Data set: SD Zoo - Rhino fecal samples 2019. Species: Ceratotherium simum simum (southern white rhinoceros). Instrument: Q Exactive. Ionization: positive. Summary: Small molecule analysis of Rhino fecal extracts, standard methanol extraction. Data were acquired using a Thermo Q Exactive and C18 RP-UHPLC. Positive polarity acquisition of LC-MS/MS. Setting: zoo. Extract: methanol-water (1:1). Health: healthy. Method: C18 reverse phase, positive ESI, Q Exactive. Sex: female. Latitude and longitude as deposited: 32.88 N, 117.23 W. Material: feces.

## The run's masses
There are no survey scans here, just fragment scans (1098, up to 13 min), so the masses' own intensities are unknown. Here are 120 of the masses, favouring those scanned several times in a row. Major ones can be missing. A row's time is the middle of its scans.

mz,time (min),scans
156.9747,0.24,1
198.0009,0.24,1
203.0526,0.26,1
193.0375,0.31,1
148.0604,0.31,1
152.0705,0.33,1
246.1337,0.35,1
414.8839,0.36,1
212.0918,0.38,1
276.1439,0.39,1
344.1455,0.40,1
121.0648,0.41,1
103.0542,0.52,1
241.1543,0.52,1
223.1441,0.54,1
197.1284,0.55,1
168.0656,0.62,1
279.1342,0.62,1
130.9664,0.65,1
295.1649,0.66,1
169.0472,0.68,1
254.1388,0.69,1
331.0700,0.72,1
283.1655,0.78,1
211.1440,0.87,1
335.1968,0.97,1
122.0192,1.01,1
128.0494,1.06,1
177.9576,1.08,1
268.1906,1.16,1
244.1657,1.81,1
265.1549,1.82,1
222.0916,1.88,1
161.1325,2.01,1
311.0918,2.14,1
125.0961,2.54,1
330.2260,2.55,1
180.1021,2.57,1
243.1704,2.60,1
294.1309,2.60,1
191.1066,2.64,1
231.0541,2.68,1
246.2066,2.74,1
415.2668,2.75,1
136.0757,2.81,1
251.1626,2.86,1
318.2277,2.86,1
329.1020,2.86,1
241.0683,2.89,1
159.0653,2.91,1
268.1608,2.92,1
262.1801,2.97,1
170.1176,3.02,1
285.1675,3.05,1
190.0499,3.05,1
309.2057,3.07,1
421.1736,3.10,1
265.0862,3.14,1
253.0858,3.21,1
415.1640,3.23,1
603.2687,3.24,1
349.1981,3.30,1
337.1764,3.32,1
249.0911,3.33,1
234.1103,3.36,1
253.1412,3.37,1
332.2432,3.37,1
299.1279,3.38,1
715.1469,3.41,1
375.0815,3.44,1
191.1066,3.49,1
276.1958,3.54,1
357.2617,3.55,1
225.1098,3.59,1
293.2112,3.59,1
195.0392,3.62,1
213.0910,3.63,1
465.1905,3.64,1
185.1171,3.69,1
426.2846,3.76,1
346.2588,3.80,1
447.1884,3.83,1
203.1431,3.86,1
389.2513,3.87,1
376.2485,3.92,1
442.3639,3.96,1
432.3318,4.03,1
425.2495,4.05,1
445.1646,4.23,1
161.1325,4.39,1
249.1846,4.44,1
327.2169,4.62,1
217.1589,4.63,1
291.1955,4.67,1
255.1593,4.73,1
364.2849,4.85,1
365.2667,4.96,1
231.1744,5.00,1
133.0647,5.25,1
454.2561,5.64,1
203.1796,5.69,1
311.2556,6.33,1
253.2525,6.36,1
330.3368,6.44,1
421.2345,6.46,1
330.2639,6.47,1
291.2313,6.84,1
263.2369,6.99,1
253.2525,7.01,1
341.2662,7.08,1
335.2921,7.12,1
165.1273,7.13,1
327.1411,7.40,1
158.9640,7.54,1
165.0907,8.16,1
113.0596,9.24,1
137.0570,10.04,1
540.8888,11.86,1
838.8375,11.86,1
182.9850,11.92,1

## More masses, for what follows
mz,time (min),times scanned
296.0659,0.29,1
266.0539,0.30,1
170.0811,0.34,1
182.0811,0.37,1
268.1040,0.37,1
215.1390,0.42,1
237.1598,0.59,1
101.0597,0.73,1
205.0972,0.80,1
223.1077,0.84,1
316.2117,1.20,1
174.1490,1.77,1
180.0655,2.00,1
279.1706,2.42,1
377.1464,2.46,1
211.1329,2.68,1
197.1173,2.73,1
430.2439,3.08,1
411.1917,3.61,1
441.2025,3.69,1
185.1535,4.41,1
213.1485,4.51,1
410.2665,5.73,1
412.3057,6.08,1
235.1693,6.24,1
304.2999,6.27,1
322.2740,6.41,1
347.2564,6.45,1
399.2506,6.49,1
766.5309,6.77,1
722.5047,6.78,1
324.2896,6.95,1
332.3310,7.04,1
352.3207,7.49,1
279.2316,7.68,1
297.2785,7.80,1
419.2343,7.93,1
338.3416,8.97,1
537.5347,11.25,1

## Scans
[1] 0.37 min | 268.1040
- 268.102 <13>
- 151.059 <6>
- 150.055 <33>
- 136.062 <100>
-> Likely Adenosine, Nc1ncnc2c1ncn2C1OC(CO)C(O)C1O (C10H13N5O4, [M+H]+). Confidence 0.76.
Annotated peaks:
  m/z 136.062 C5H6N5+ protonated adenine
  m/z 150.055 C8H8NO2+
  m/z 268.102 C10H14N5O4+ precursor
Ranked candidates for C10H13N5O4 [M+H]+:
  Adenosine, Nc1ncnc2c1ncn2C1OC(CO)C(O)C1O: 0.76
  other: 0.24

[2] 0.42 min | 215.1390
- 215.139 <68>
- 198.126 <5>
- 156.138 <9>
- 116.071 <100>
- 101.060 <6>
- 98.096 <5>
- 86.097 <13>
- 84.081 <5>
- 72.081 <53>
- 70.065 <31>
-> [M+H]+ of C10H18N2O3. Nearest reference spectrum Valylproline, CC(C)C(N)C(=O)N1CCCC1C(=O)O; the fit is partial, so an isomer is as likely.
Annotated peaks:
  m/z 70.065 C4H8N+
  m/z 72.081 C4H10N+
  m/z 84.081 C5H10N+
  m/z 86.097 C5H12N+
  m/z 116.071 C5H10NO2+
  m/z 215.139 C10H19N2O3+ precursor

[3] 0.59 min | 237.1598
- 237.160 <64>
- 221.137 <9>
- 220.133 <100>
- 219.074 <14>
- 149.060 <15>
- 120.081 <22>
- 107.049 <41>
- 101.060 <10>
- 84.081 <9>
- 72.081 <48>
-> Tentatively N-(4-aminobutyl)-3-(4-hydroxyphenyl)propanimidic acid, NCCCCNC(=O)CCc1ccc(O)cc1 (C13H20N2O2, [M+H]+). Confidence 0.60.
Annotated peaks:
  m/z 72.081 C4H10N+
  m/z 84.081 C5H10N+
  m/z 101.060 C5H9O2+
  m/z 107.049 C7H7O+
  m/z 120.081 C8H10N+
  m/z 149.060 C9H9O2+
  m/z 220.133 C13H18NO2+
  m/z 237.160 C13H21N2O2+ precursor
Ranked candidates for C13H20N2O2 [M+H]+:
  N-(4-aminobutyl)-3-(4-hydroxyphenyl)propanimidic acid, NCCCCNC(=O)CCc1ccc(O)cc1: 0.60
  N-(4-aminobutyl)-3-(2-hydroxyphenyl)propanamide, NCCCCNC(=O)CCc1ccccc1O: 0.04
  other: 0.36

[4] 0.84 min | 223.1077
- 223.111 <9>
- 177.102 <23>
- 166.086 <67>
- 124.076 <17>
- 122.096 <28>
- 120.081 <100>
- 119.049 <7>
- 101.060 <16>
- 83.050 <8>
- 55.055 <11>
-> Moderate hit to Glycyl-L-phenylalanine, NCC(=O)NC(Cc1ccccc1)C(=O)O; C11H14N2O3 as [M+H]+. The formula is firmer than the structure.
Annotated peaks:
  m/z 55.055 C4H7+
  m/z 101.060 C5H9O2+
  m/z 119.049 C8H7O+
  m/z 120.081 C8H10N+
  m/z 122.096 C8H12N+
  m/z 166.086 C9H12NO2+
  m/z 177.102 C10H13N2O+

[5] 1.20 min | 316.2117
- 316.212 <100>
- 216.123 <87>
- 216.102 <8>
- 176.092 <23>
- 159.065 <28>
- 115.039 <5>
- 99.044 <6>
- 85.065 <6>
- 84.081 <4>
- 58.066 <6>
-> Tentatively COC(=O)CCC(=O)OCCN1C(C)(C)CC(O)CC1(C)C (C16H29NO5, [M+H]+). Confidence 0.64.
Annotated peaks:
  m/z 58.066 C3H8N+
  m/z 84.081 C5H10N+
  m/z 85.065 C5H9O+
  m/z 99.044 C5H7O2+
  m/z 115.039 C5H7O3+
  m/z 159.065 C7H11O4+
  m/z 176.092 C7H14NO4+
  m/z 216.123 C10H18NO4+
  m/z 316.212 C16H30NO5+ precursor
Ranked candidates for C16H29NO5 [M+H]+:
  COC(=O)CCC(=O)OCCN1C(C)(C)CC(O)CC1(C)C: 0.64
  C=C(CC(=O)OC)OOCCN1C(C)(C)CC(O)CC1(C)C: 0.06
  COC(=O)CCC(=O)OCCN1C(C)(C)CCC(O)C1(C)C: 0.03
  other: 0.27

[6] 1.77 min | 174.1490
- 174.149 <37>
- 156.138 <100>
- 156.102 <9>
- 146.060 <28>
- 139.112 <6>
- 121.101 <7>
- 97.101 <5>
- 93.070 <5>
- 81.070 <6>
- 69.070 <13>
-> Tentatively 9-aminononanoic acid, NCCCCCCCCC(=O)O (C9H19NO2, [M+H]+). Confidence 0.66.
Annotated peaks:
  m/z 69.070 C5H9+
  m/z 81.070 C6H9+
  m/z 93.070 C7H9+
  m/z 97.101 C7H13+
  m/z 121.101 C9H13+
  m/z 139.112 C9H15O+
  m/z 156.138 C9H18NO+
  m/z 174.149 C9H20NO2+ precursor
Ranked candidates for C9H19NO2 [M+H]+:
  9-aminononanoic acid, NCCCCCCCCC(=O)O: 0.66
  other: 0.34

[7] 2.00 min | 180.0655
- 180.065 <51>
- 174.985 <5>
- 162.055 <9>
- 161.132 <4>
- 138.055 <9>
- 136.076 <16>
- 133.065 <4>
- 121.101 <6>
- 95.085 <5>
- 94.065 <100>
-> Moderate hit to 4-Acetamidobenzoic acid, c1cc(NC(C)=O)ccc1C(=O)O; C9H9NO3 as [M+H]+. The formula is firmer than the structure. (Benzenoids > Benzene and substituted derivatives).
Annotated peaks:
  m/z 94.065 C6H8N+
  m/z 136.076 C8H10NO+
  m/z 138.055 C7H8NO2+
  m/z 162.055 C9H8NO2+
  m/z 180.065 C9H10NO3+ precursor

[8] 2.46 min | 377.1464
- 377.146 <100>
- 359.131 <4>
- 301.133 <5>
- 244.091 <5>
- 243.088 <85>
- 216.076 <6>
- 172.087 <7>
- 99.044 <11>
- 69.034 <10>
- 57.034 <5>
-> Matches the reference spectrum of Riboflavin. Formula C17H20N4O6, ion [M+H]+, structure C(O)(C(O)CO)C(O)Cn1c2nc(=O)[nH]c(=O)c-2nc2cc(C)c(C)cc21.
Annotated peaks:
  m/z 57.034 C3H5O+
  m/z 69.034 C4H5O+
  m/z 99.044 C5H7O2+
  m/z 172.087 C10H10N3+
  m/z 216.076 C11H10N3O2+
  m/z 243.088 C12H11N4O2+ (piece *n1c2nc(=O)[nH]c(=O)c-2nc2cc(C)c(C)cc21)
  m/z 377.146 C17H21N4O6+ precursor

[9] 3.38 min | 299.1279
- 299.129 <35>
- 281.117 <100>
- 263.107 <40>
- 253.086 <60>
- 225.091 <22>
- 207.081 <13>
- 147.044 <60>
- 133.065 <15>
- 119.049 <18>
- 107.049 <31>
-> Likely Enterolactone, O=C1OCC(Cc2cccc(O)c2)C1Cc1cccc(O)c1 (C18H18O4, [M+H]+). Confidence 0.72.
Annotated peaks:
  m/z 107.049 C7H7O+ (piece *Cc1cccc(O)c1)
  m/z 119.049 C8H7O+
  m/z 133.065 C9H9O+
  m/z 147.044 C9H7O2+
  m/z 207.081 C15H11O+
  m/z 225.091 C15H13O2+
  m/z 253.086 C16H13O3+
  m/z 263.107 C18H15O2+
  m/z 281.117 C18H17O3+
  m/z 299.129 C18H19O4+ precursor
Ranked candidates for C18H18O4 [M+H]+:
  Enterolactone, O=C1OCC(Cc2cccc(O)c2)C1Cc1cccc(O)c1: 0.72
  other: 0.28

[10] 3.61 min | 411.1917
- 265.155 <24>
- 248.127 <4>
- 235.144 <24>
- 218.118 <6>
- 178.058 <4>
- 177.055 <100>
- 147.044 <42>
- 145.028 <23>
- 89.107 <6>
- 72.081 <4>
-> Likely COc1cc(C=CC(=O)NCCCCNC(=O)C=Cc2ccc(O)cc2)ccc1O (C23H26N2O5, [M+H]+). Confidence 0.71. Likely class: Cinnamic acids and derivatives.
Annotated peaks:
  m/z 72.081 C4H10N+
  m/z 89.107 C4H13N2+
  m/z 145.028 C9H5O2+
  m/z 147.044 C9H7O2+ coumaroyl acylium
  m/z 177.055 C10H9O3+ feruloyl acylium
  m/z 218.118 C13H16NO2+ (piece *CCCCNC(=O)C=Cc1ccc(O)cc1)
  m/z 235.144 C13H19N2O2+ (piece *NCCCCNC(=O)C=Cc1ccc(O)cc1)
  m/z 248.127 C14H18NO3+ (piece *CCCCNC(=O)C=Cc1ccc(O)c(OC)c1)
  m/z 265.155 C14H21N2O3+
Ranked candidates for C23H26N2O5 [M+H]+:
  COc1cc(C=CC(=O)NCCCCNC(=O)C=Cc2ccc(O)cc2)ccc1O: 0.71
  Coumaroyl feruloylputrescine, COc1cc(C=CC(=O)N(CCCCN)C(=O)C=Cc2ccc(O)cc2)ccc1O: 0.04
  other: 0.25

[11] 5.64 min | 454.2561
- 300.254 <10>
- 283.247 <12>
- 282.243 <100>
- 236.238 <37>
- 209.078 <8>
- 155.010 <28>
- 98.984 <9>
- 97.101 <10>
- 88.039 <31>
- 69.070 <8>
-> A weak lead: LPS O-14:1, C20H40NO8P, [M+H]+. Confidence 0.80.
Annotated peaks:
  m/z 69.070 C5H9+
  m/z 88.039 C3H6NO2+
  m/z 97.101 C7H13+
  m/z 98.984 H4O4P+
  m/z 155.010 C3H8O5P+
  m/z 236.238 C16H30N+
  m/z 282.243 C17H32NO2+
  m/z 300.254 C17H34NO3+

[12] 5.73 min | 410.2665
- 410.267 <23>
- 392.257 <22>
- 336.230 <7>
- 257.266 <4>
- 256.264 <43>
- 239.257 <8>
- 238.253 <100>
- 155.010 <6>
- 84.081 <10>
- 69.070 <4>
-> [M+H]+ of LPE O-14:1, C19H40NO6P. Confidence 0.94.
Annotated peaks:
  m/z 84.081 C5H10N+
  m/z 155.010 C3H8O5P+
  m/z 238.253 C16H32N+
  m/z 256.264 C16H34NO+
  m/z 336.230 C16H35NO4P+
  m/z 392.257 C19H39NO5P+
  m/z 410.267 C19H41NO6P+ precursor

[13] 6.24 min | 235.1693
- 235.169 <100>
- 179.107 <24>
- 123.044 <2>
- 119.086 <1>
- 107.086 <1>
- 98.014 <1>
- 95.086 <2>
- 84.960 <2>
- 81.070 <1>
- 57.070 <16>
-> Likely 3,5-Ditert-butyl-4-hydroxybenzaldehyde, CC(C)(C)c1cc(C=O)cc(C(C)(C)C)c1O (C15H22O2, [M+H]+). Confidence 0.87.
Annotated peaks:
  m/z 57.070 C4H9+ (piece *C(C)(C)C)
  m/z 81.070 C6H9+
  m/z 95.086 C7H11+
  m/z 107.086 C8H11+
  m/z 119.086 C9H11+
  m/z 123.044 C7H7O2+
  m/z 179.107 C11H15O2+ (piece *c1cc(C=O)cc(C(C)(C)C)c1O)
  m/z 235.169 C15H23O2+ precursor
Ranked candidates for C15H22O2 [M+H]+:
  3,5-Ditert-butyl-4-hydroxybenzaldehyde, CC(C)(C)c1cc(C=O)cc(C(C)(C)C)c1O: 0.87
  3,5-Di-tert-butylsalicylaldehyde, CC(C)(C)c1cc(C=O)c(O)c(C(C)(C)C)c1: 0.06
  other: 0.07

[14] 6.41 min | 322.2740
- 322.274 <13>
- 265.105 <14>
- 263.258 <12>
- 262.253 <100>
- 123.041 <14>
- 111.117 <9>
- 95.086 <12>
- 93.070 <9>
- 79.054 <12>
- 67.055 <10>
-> A weak lead: Cer 20:2;O2, C20H37NO3, [M+H-H2O]+. Confidence 0.52.
Annotated peaks:
  m/z 67.055 C5H7+
  m/z 79.054 C6H7+
  m/z 93.070 C7H9+
  m/z 95.086 C7H11+
  m/z 111.117 C8H15+
  m/z 262.253 C18H32N+
  m/z 322.274 C20H36NO2+ precursor

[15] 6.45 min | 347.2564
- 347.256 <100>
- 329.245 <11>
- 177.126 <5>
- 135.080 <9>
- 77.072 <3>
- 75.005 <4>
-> Likely CC(CCC1C(C)(O)CCC2C(C)(C)CCCC21C)CC(=O)O (C20H36O3, [M+Na]+). A better scan would help confirm this. Confidence 0.76.
Annotated peaks:
  m/z 135.080 C9H11O+
  m/z 177.126 C12H17O+
  m/z 329.245 C20H34NaO2+
  m/z 347.256 C20H36NaO3+ precursor
Ranked candidates for C20H36O3 [M+Na]+:
  CC(CCC1C(C)(O)CCC2C(C)(C)CCCC21C)CC(=O)O: 0.76
  other: 0.24

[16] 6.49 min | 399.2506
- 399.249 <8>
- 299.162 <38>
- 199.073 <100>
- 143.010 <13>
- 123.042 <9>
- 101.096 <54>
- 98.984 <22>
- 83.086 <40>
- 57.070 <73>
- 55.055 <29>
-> Tri(butoxyethyl)phosphate, CCCCOCCOP(=O)(OCCOCCCC)OCCOCCCC; C18H39O7P, [M+H]+. No standard was run. Confidence 0.97. Likely class: Organic phosphoric acids and derivatives.
Annotated peaks:
  m/z 55.055 C4H7+
  m/z 57.070 C4H9+ (piece *CCCC)
  m/z 83.086 C6H11+
  m/z 98.984 H4O4P+
  m/z 101.096 C6H13O+ (piece *CCOCCCC)
  m/z 143.010 C2H8O5P+
  m/z 199.073 C6H16O5P+
  m/z 299.162 C12H28O6P+ (piece *OP(=O)(OCCOCCCC)OCCOCCCC)
  m/z 399.249 C18H40O7P+ precursor
Ranked candidates for C18H39O7P [M+H]+:
  Tri(butoxyethyl)phosphate, CCCCOCCOP(=O)(OCCOCCCC)OCCOCCCC: 0.97
  other: 0.03

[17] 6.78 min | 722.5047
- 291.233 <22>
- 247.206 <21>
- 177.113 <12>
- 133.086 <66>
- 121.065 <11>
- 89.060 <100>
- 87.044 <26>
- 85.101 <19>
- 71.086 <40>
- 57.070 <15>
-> Tentatively CCCCCCCCCc1ccc(OCCOCCOCCOCCOCCOCCOCCOCCOCCOCCOCCO)cc1 or a related isomer (C37H68O12, [M+NH4]+). Confidence 0.53. Likely class: Phenol ethers.
Annotated peaks:
  m/z 57.070 C4H9+
  m/z 71.086 C5H11+
  m/z 85.101 C6H13+
  m/z 87.044 C4H7O2+
  m/z 89.060 C4H9O2+
  m/z 121.065 C8H9O+
  m/z 133.086 C6H13O3+
  m/z 177.113 C8H17O4+
  m/z 247.206 C17H27O+
Ranked candidates for C37H68O12 [M+NH4]+:
  CCCCCCCCCc1ccc(OCCOCCOCCOCCOCCOCCOCCOCCOCCOCCOCCO)cc1: 0.37
  CCCCCCC(C)(C)c1ccc(OCCOCCOCCOCCOCCOCCOCCOCCOCCOCCOCCO)cc1: 0.11
  CCC(C)CCC(CC)c1ccc(OCCOCCOCCOCCOCCOCCOCCOCCOCCOCCOCCO)cc1: 0.06
  other: 0.46

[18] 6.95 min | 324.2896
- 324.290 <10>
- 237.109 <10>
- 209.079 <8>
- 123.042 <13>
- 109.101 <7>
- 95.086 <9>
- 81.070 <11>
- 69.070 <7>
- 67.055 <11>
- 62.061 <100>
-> Fragments are those of a N-acylethanolamine. Mass fits NAE 18:2, C20H37NO2, as [M+H]+.
Annotated peaks:
  m/z 62.061 C2H8NO+
  m/z 67.055 C5H7+
  m/z 69.070 C5H9+
  m/z 81.070 C6H9+
  m/z 95.086 C7H11+
  m/z 109.101 C8H13+
  m/z 324.290 C20H38NO2+ precursor

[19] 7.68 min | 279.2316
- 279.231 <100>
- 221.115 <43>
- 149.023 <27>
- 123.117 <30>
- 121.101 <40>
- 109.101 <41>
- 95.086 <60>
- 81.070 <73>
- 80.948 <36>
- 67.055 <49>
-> A weak lead: FA 18:2;O, C18H32O3, [M+H-H2O]+. Confidence 0.62.
Annotated peaks:
  m/z 67.055 C5H7+
  m/z 81.070 C6H9+
  m/z 95.086 C7H11+
  m/z 109.101 C8H13+
  m/z 121.101 C9H13+
  m/z 123.117 C9H15+
  m/z 279.231 C18H31O2+ precursor

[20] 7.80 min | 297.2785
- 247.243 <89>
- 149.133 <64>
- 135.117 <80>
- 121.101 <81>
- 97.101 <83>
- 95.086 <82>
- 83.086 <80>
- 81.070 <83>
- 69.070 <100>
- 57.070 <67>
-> A weak lead: FA 18:1 methyl ester, C19H36O2, [M+H]+. Confidence 0.65.
Annotated peaks:
  m/z 57.070 C4H9+
  m/z 69.070 C5H9+
  m/z 81.070 C6H9+
  m/z 83.086 C6H11+
  m/z 95.086 C7H11+
  m/z 97.101 C7H13+
  m/z 121.101 C9H13+
  m/z 135.117 C10H15+
  m/z 149.133 C11H17+
  m/z 247.243 C18H31+

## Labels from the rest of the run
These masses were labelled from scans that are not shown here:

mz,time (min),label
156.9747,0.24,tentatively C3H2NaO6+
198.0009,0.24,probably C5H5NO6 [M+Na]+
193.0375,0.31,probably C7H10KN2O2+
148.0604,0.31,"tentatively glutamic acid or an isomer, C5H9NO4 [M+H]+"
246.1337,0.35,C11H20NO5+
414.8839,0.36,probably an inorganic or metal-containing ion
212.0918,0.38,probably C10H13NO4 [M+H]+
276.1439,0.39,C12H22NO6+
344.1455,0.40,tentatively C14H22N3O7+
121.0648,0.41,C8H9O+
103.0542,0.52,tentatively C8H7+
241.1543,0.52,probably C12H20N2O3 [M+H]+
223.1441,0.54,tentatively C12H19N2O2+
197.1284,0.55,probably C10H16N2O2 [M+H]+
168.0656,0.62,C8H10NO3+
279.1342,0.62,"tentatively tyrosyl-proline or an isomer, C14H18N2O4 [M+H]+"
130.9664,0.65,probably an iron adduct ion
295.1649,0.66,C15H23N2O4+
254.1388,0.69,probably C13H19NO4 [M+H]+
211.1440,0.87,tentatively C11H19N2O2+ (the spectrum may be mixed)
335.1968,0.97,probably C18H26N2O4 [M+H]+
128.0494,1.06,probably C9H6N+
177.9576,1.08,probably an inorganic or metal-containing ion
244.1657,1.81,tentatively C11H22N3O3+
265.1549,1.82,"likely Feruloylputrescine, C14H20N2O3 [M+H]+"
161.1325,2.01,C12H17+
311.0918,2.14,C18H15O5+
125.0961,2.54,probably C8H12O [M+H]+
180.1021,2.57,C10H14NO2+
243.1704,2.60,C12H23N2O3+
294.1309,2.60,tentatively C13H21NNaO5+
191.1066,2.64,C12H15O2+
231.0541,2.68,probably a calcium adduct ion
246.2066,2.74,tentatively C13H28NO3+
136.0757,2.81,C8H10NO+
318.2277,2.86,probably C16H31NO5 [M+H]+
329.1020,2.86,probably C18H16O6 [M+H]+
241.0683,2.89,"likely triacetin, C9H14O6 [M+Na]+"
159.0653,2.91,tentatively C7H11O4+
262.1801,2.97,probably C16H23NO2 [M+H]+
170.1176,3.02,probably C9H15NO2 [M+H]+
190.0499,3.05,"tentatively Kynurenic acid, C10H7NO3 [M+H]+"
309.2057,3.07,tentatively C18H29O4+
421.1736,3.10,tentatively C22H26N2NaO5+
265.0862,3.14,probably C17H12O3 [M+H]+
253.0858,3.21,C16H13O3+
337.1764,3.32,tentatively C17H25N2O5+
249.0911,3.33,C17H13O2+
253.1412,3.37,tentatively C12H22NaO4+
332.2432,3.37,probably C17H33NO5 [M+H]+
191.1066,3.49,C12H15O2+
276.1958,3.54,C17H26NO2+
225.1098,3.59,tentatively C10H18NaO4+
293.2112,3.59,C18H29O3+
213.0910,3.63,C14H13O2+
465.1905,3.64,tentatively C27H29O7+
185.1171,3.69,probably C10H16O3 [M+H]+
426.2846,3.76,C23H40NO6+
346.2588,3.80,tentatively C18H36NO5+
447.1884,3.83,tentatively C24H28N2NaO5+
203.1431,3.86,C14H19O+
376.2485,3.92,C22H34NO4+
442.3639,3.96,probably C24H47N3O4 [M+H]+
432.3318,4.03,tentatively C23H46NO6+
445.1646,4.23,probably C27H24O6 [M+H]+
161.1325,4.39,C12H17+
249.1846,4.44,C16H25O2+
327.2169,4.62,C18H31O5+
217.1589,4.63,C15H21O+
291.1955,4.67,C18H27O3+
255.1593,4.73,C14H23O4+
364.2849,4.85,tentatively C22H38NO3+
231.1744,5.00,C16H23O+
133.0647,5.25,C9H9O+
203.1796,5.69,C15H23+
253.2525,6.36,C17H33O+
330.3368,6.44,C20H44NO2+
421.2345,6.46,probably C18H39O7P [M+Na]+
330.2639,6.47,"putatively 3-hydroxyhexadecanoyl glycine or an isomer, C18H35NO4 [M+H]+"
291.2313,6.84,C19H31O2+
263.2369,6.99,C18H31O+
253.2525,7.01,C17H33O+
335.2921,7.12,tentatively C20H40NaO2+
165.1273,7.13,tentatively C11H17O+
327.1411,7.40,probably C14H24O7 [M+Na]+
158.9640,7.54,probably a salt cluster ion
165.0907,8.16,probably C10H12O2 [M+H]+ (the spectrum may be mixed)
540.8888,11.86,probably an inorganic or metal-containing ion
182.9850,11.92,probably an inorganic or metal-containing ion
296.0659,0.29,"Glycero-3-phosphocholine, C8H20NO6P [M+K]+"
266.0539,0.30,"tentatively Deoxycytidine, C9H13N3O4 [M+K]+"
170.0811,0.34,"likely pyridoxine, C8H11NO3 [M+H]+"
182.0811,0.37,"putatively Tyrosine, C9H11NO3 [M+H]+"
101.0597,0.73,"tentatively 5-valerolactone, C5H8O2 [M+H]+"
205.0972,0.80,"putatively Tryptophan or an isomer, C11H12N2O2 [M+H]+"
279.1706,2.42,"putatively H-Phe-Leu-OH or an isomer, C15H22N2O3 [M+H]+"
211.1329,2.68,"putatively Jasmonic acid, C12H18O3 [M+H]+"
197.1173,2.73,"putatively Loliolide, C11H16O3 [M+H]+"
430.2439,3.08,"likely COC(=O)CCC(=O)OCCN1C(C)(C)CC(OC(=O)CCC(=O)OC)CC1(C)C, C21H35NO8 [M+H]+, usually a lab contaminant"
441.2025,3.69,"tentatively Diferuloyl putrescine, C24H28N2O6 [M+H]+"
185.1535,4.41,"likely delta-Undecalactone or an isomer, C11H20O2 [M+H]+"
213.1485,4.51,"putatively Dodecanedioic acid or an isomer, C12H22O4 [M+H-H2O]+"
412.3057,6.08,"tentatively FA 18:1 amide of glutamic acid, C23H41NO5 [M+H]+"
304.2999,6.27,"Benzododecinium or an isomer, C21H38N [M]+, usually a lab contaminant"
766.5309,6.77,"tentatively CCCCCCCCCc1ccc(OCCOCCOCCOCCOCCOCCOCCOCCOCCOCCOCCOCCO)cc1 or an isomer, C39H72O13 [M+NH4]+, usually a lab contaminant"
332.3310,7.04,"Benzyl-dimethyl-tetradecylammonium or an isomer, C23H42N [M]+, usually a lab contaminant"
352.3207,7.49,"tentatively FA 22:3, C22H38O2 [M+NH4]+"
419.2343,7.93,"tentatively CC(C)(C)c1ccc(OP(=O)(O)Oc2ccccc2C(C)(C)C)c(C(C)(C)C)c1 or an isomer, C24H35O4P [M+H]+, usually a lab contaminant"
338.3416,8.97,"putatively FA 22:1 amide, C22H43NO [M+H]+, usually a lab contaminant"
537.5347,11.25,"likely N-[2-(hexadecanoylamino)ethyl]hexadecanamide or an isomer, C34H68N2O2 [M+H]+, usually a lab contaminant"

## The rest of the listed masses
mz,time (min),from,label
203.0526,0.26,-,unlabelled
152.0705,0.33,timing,probably [M+H-H2O]+ of the molecule that gives 170.0811 (likely pyridoxine)
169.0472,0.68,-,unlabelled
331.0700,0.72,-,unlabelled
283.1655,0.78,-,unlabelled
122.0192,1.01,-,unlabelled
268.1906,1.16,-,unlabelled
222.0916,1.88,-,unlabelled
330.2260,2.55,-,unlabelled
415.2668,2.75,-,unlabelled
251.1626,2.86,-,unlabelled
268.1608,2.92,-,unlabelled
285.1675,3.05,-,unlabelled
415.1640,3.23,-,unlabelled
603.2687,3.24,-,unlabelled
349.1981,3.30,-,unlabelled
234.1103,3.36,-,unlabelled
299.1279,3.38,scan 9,"likely Enterolactone, C18H18O4 [M+H]+"
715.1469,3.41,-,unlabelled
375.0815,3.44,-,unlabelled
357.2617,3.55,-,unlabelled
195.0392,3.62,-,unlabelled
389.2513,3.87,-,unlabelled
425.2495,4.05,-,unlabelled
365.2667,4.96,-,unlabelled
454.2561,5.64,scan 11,"tentatively LPS O-14:1, C20H40NO8P [M+H]+"
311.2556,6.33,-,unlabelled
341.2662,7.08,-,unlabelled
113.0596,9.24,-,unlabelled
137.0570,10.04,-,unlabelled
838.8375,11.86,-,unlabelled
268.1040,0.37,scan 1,"likely Adenosine, C10H13N5O4 [M+H]+"
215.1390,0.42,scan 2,"tentatively Valylproline or an isomer, C10H18N2O3 [M+H]+"
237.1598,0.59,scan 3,"tentatively N-(4-aminobutyl)-3-(4-hydroxyphenyl)propanimidic acid, C13H20N2O2 [M+H]+"
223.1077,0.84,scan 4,"tentatively Glycyl-L-phenylalanine or an isomer, C11H14N2O3 [M+H]+"
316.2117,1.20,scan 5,"tentatively COC(=O)CCC(=O)OCCN1C(C)(C)CC(O)CC1(C)C, C16H29NO5 [M+H]+, usually a lab contaminant"
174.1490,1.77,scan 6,"tentatively 9-aminononanoic acid, C9H19NO2 [M+H]+"
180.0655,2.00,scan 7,"tentatively 4-Acetamidobenzoic acid or an isomer, C9H9NO3 [M+H]+"
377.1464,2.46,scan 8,"putatively Riboflavin, C17H20N4O6 [M+H]+"
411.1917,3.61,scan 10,"likely COc1cc(C=CC(=O)NCCCCNC(=O)C=Cc2ccc(O)cc2)ccc1O, C23H26N2O5 [M+H]+"
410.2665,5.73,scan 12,"LPE O-14:1, C19H40NO6P [M+H]+"
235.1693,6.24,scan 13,"likely 3,5-Ditert-butyl-4-hydroxybenzaldehyde, C15H22O2 [M+H]+, usually a lab contaminant"
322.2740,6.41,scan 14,"tentatively Cer 20:2;O2, C20H37NO3 [M+H-H2O]+"
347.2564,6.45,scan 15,"likely CC(CCC1C(C)(O)CCC2C(C)(C)CCCC21C)CC(=O)O, C20H36O3 [M+Na]+"
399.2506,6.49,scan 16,"Tri(butoxyethyl)phosphate, C18H39O7P [M+H]+, usually a lab contaminant"
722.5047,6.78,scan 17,"tentatively CCCCCCCCCc1ccc(OCCOCCOCCOCCOCCOCCOCCOCCOCCOCCOCCO)cc1 or an isomer, C37H68O12 [M+NH4]+, usually a lab contaminant"
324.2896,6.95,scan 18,"NAE 18:2, C20H37NO2 [M+H]+"
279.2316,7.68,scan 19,"tentatively FA 18:2;O, C18H32O3 [M+H-H2O]+"
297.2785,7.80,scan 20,"tentatively FA 18:1 methyl ester, C19H36O2 [M+H]+"

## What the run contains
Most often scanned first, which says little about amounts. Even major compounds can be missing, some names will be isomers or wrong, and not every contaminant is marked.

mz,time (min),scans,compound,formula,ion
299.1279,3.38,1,likely Enterolactone,C18H18O4,[M+H]+
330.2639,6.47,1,putatively 3-hydroxyhexadecanoyl glycine or an isomer,C18H35NO4,[M+H]+
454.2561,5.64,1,tentatively LPS O-14:1,C20H40NO8P,[M+H]+
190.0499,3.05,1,tentatively Kynurenic acid,C10H7NO3,[M+H]+
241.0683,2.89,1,likely triacetin,C9H14O6,[M+Na]+
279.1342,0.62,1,tentatively tyrosyl-proline or an isomer,C14H18N2O4,[M+H]+
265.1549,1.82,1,likely Feruloylputrescine,C14H20N2O3,[M+H]+
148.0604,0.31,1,tentatively glutamic acid or an isomer,C5H9NO4,[M+H]+
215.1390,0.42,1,tentatively Valylproline or an isomer,C10H18N2O3,[M+H]+
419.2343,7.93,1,"tentatively CC(C)(C)c1ccc(OP(=O)(O)Oc2ccccc2C(C)(C)C)c(C(C)(C)C)c1 or an isomer, usually a lab contaminant",C24H35O4P,[M+H]+
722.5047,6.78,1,"tentatively CCCCCCCCCc1ccc(OCCOCCOCCOCCOCCOCCOCCOCCOCCOCCOCCO)cc1 or an isomer, usually a lab contaminant",C37H68O12,[M+NH4]+
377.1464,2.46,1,putatively Riboflavin,C17H20N4O6,[M+H]+
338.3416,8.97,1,"putatively FA 22:1 amide, usually a lab contaminant",C22H43NO,[M+H]+
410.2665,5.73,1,LPE O-14:1,C19H40NO6P,[M+H]+
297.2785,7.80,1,tentatively FA 18:1 methyl ester,C19H36O2,[M+H]+
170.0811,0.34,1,likely pyridoxine,C8H11NO3,[M+H]+
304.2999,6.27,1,"Benzododecinium or an isomer, usually a lab contaminant",C21H38N,[M]+
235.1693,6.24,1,"likely 3,5-Ditert-butyl-4-hydroxybenzaldehyde, usually a lab contaminant",C15H22O2,[M+H]+
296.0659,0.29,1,Glycero-3-phosphocholine,C8H20NO6P,[M+K]+
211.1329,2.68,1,putatively Jasmonic acid,C12H18O3,[M+H]+
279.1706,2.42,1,putatively H-Phe-Leu-OH or an isomer,C15H22N2O3,[M+H]+
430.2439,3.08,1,"likely COC(=O)CCC(=O)OCCN1C(C)(C)CC(OC(=O)CCC(=O)OC)CC1(C)C, usually a lab contaminant",C21H35NO8,[M+H]+
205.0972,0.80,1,putatively Tryptophan or an isomer,C11H12N2O2,[M+H]+
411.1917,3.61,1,likely COc1cc(C=CC(=O)NCCCCNC(=O)C=Cc2ccc(O)cc2)ccc1O,C23H26N2O5,[M+H]+
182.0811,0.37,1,putatively Tyrosine,C9H11NO3,[M+H]+
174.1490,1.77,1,tentatively 9-aminononanoic acid,C9H19NO2,[M+H]+
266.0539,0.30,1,tentatively Deoxycytidine,C9H13N3O4,[M+K]+
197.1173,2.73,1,putatively Loliolide,C11H16O3,[M+H]+
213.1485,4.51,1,putatively Dodecanedioic acid or an isomer,C12H22O4,[M+H-H2O]+
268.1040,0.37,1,likely Adenosine,C10H13N5O4,[M+H]+
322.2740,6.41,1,tentatively Cer 20:2;O2,C20H37NO3,[M+H-H2O]+
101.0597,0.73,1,tentatively 5-valerolactone,C5H8O2,[M+H]+
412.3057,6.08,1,tentatively FA 18:1 amide of glutamic acid,C23H41NO5,[M+H]+
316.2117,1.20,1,"tentatively COC(=O)CCC(=O)OCCN1C(C)(C)CC(O)CC1(C)C, usually a lab contaminant",C16H29NO5,[M+H]+
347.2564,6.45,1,likely CC(CCC1C(C)(O)CCC2C(C)(C)CCCC21C)CC(=O)O,C20H36O3,[M+Na]+
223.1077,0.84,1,tentatively Glycyl-L-phenylalanine or an isomer,C11H14N2O3,[M+H]+
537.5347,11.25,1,"likely N-[2-(hexadecanoylamino)ethyl]hexadecanamide or an isomer, usually a lab contaminant",C34H68N2O2,[M+H]+
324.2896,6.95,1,NAE 18:2,C20H37NO2,[M+H]+
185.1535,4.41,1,likely delta-Undecalactone or an isomer,C11H20O2,[M+H]+
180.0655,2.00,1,tentatively 4-Acetamidobenzoic acid or an isomer,C9H9NO3,[M+H]+
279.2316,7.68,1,tentatively FA 18:2;O,C18H32O3,[M+H-H2O]+
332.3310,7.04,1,"Benzyl-dimethyl-tetradecylammonium or an isomer, usually a lab contaminant",C23H42N,[M]+
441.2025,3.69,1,tentatively Diferuloyl putrescine,C24H28N2O6,[M+H]+
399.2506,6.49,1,"Tri(butoxyethyl)phosphate, usually a lab contaminant",C18H39O7P,[M+H]+
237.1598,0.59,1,tentatively N-(4-aminobutyl)-3-(4-hydroxyphenyl)propanimidic acid,C13H20N2O2,[M+H]+
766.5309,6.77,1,"tentatively CCCCCCCCCc1ccc(OCCOCCOCCOCCOCCOCCOCCOCCOCCOCCOCCOCCO)cc1 or an isomer, usually a lab contaminant",C39H72O13,[M+NH4]+
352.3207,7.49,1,tentatively FA 22:3,C22H38O2,[M+NH4]+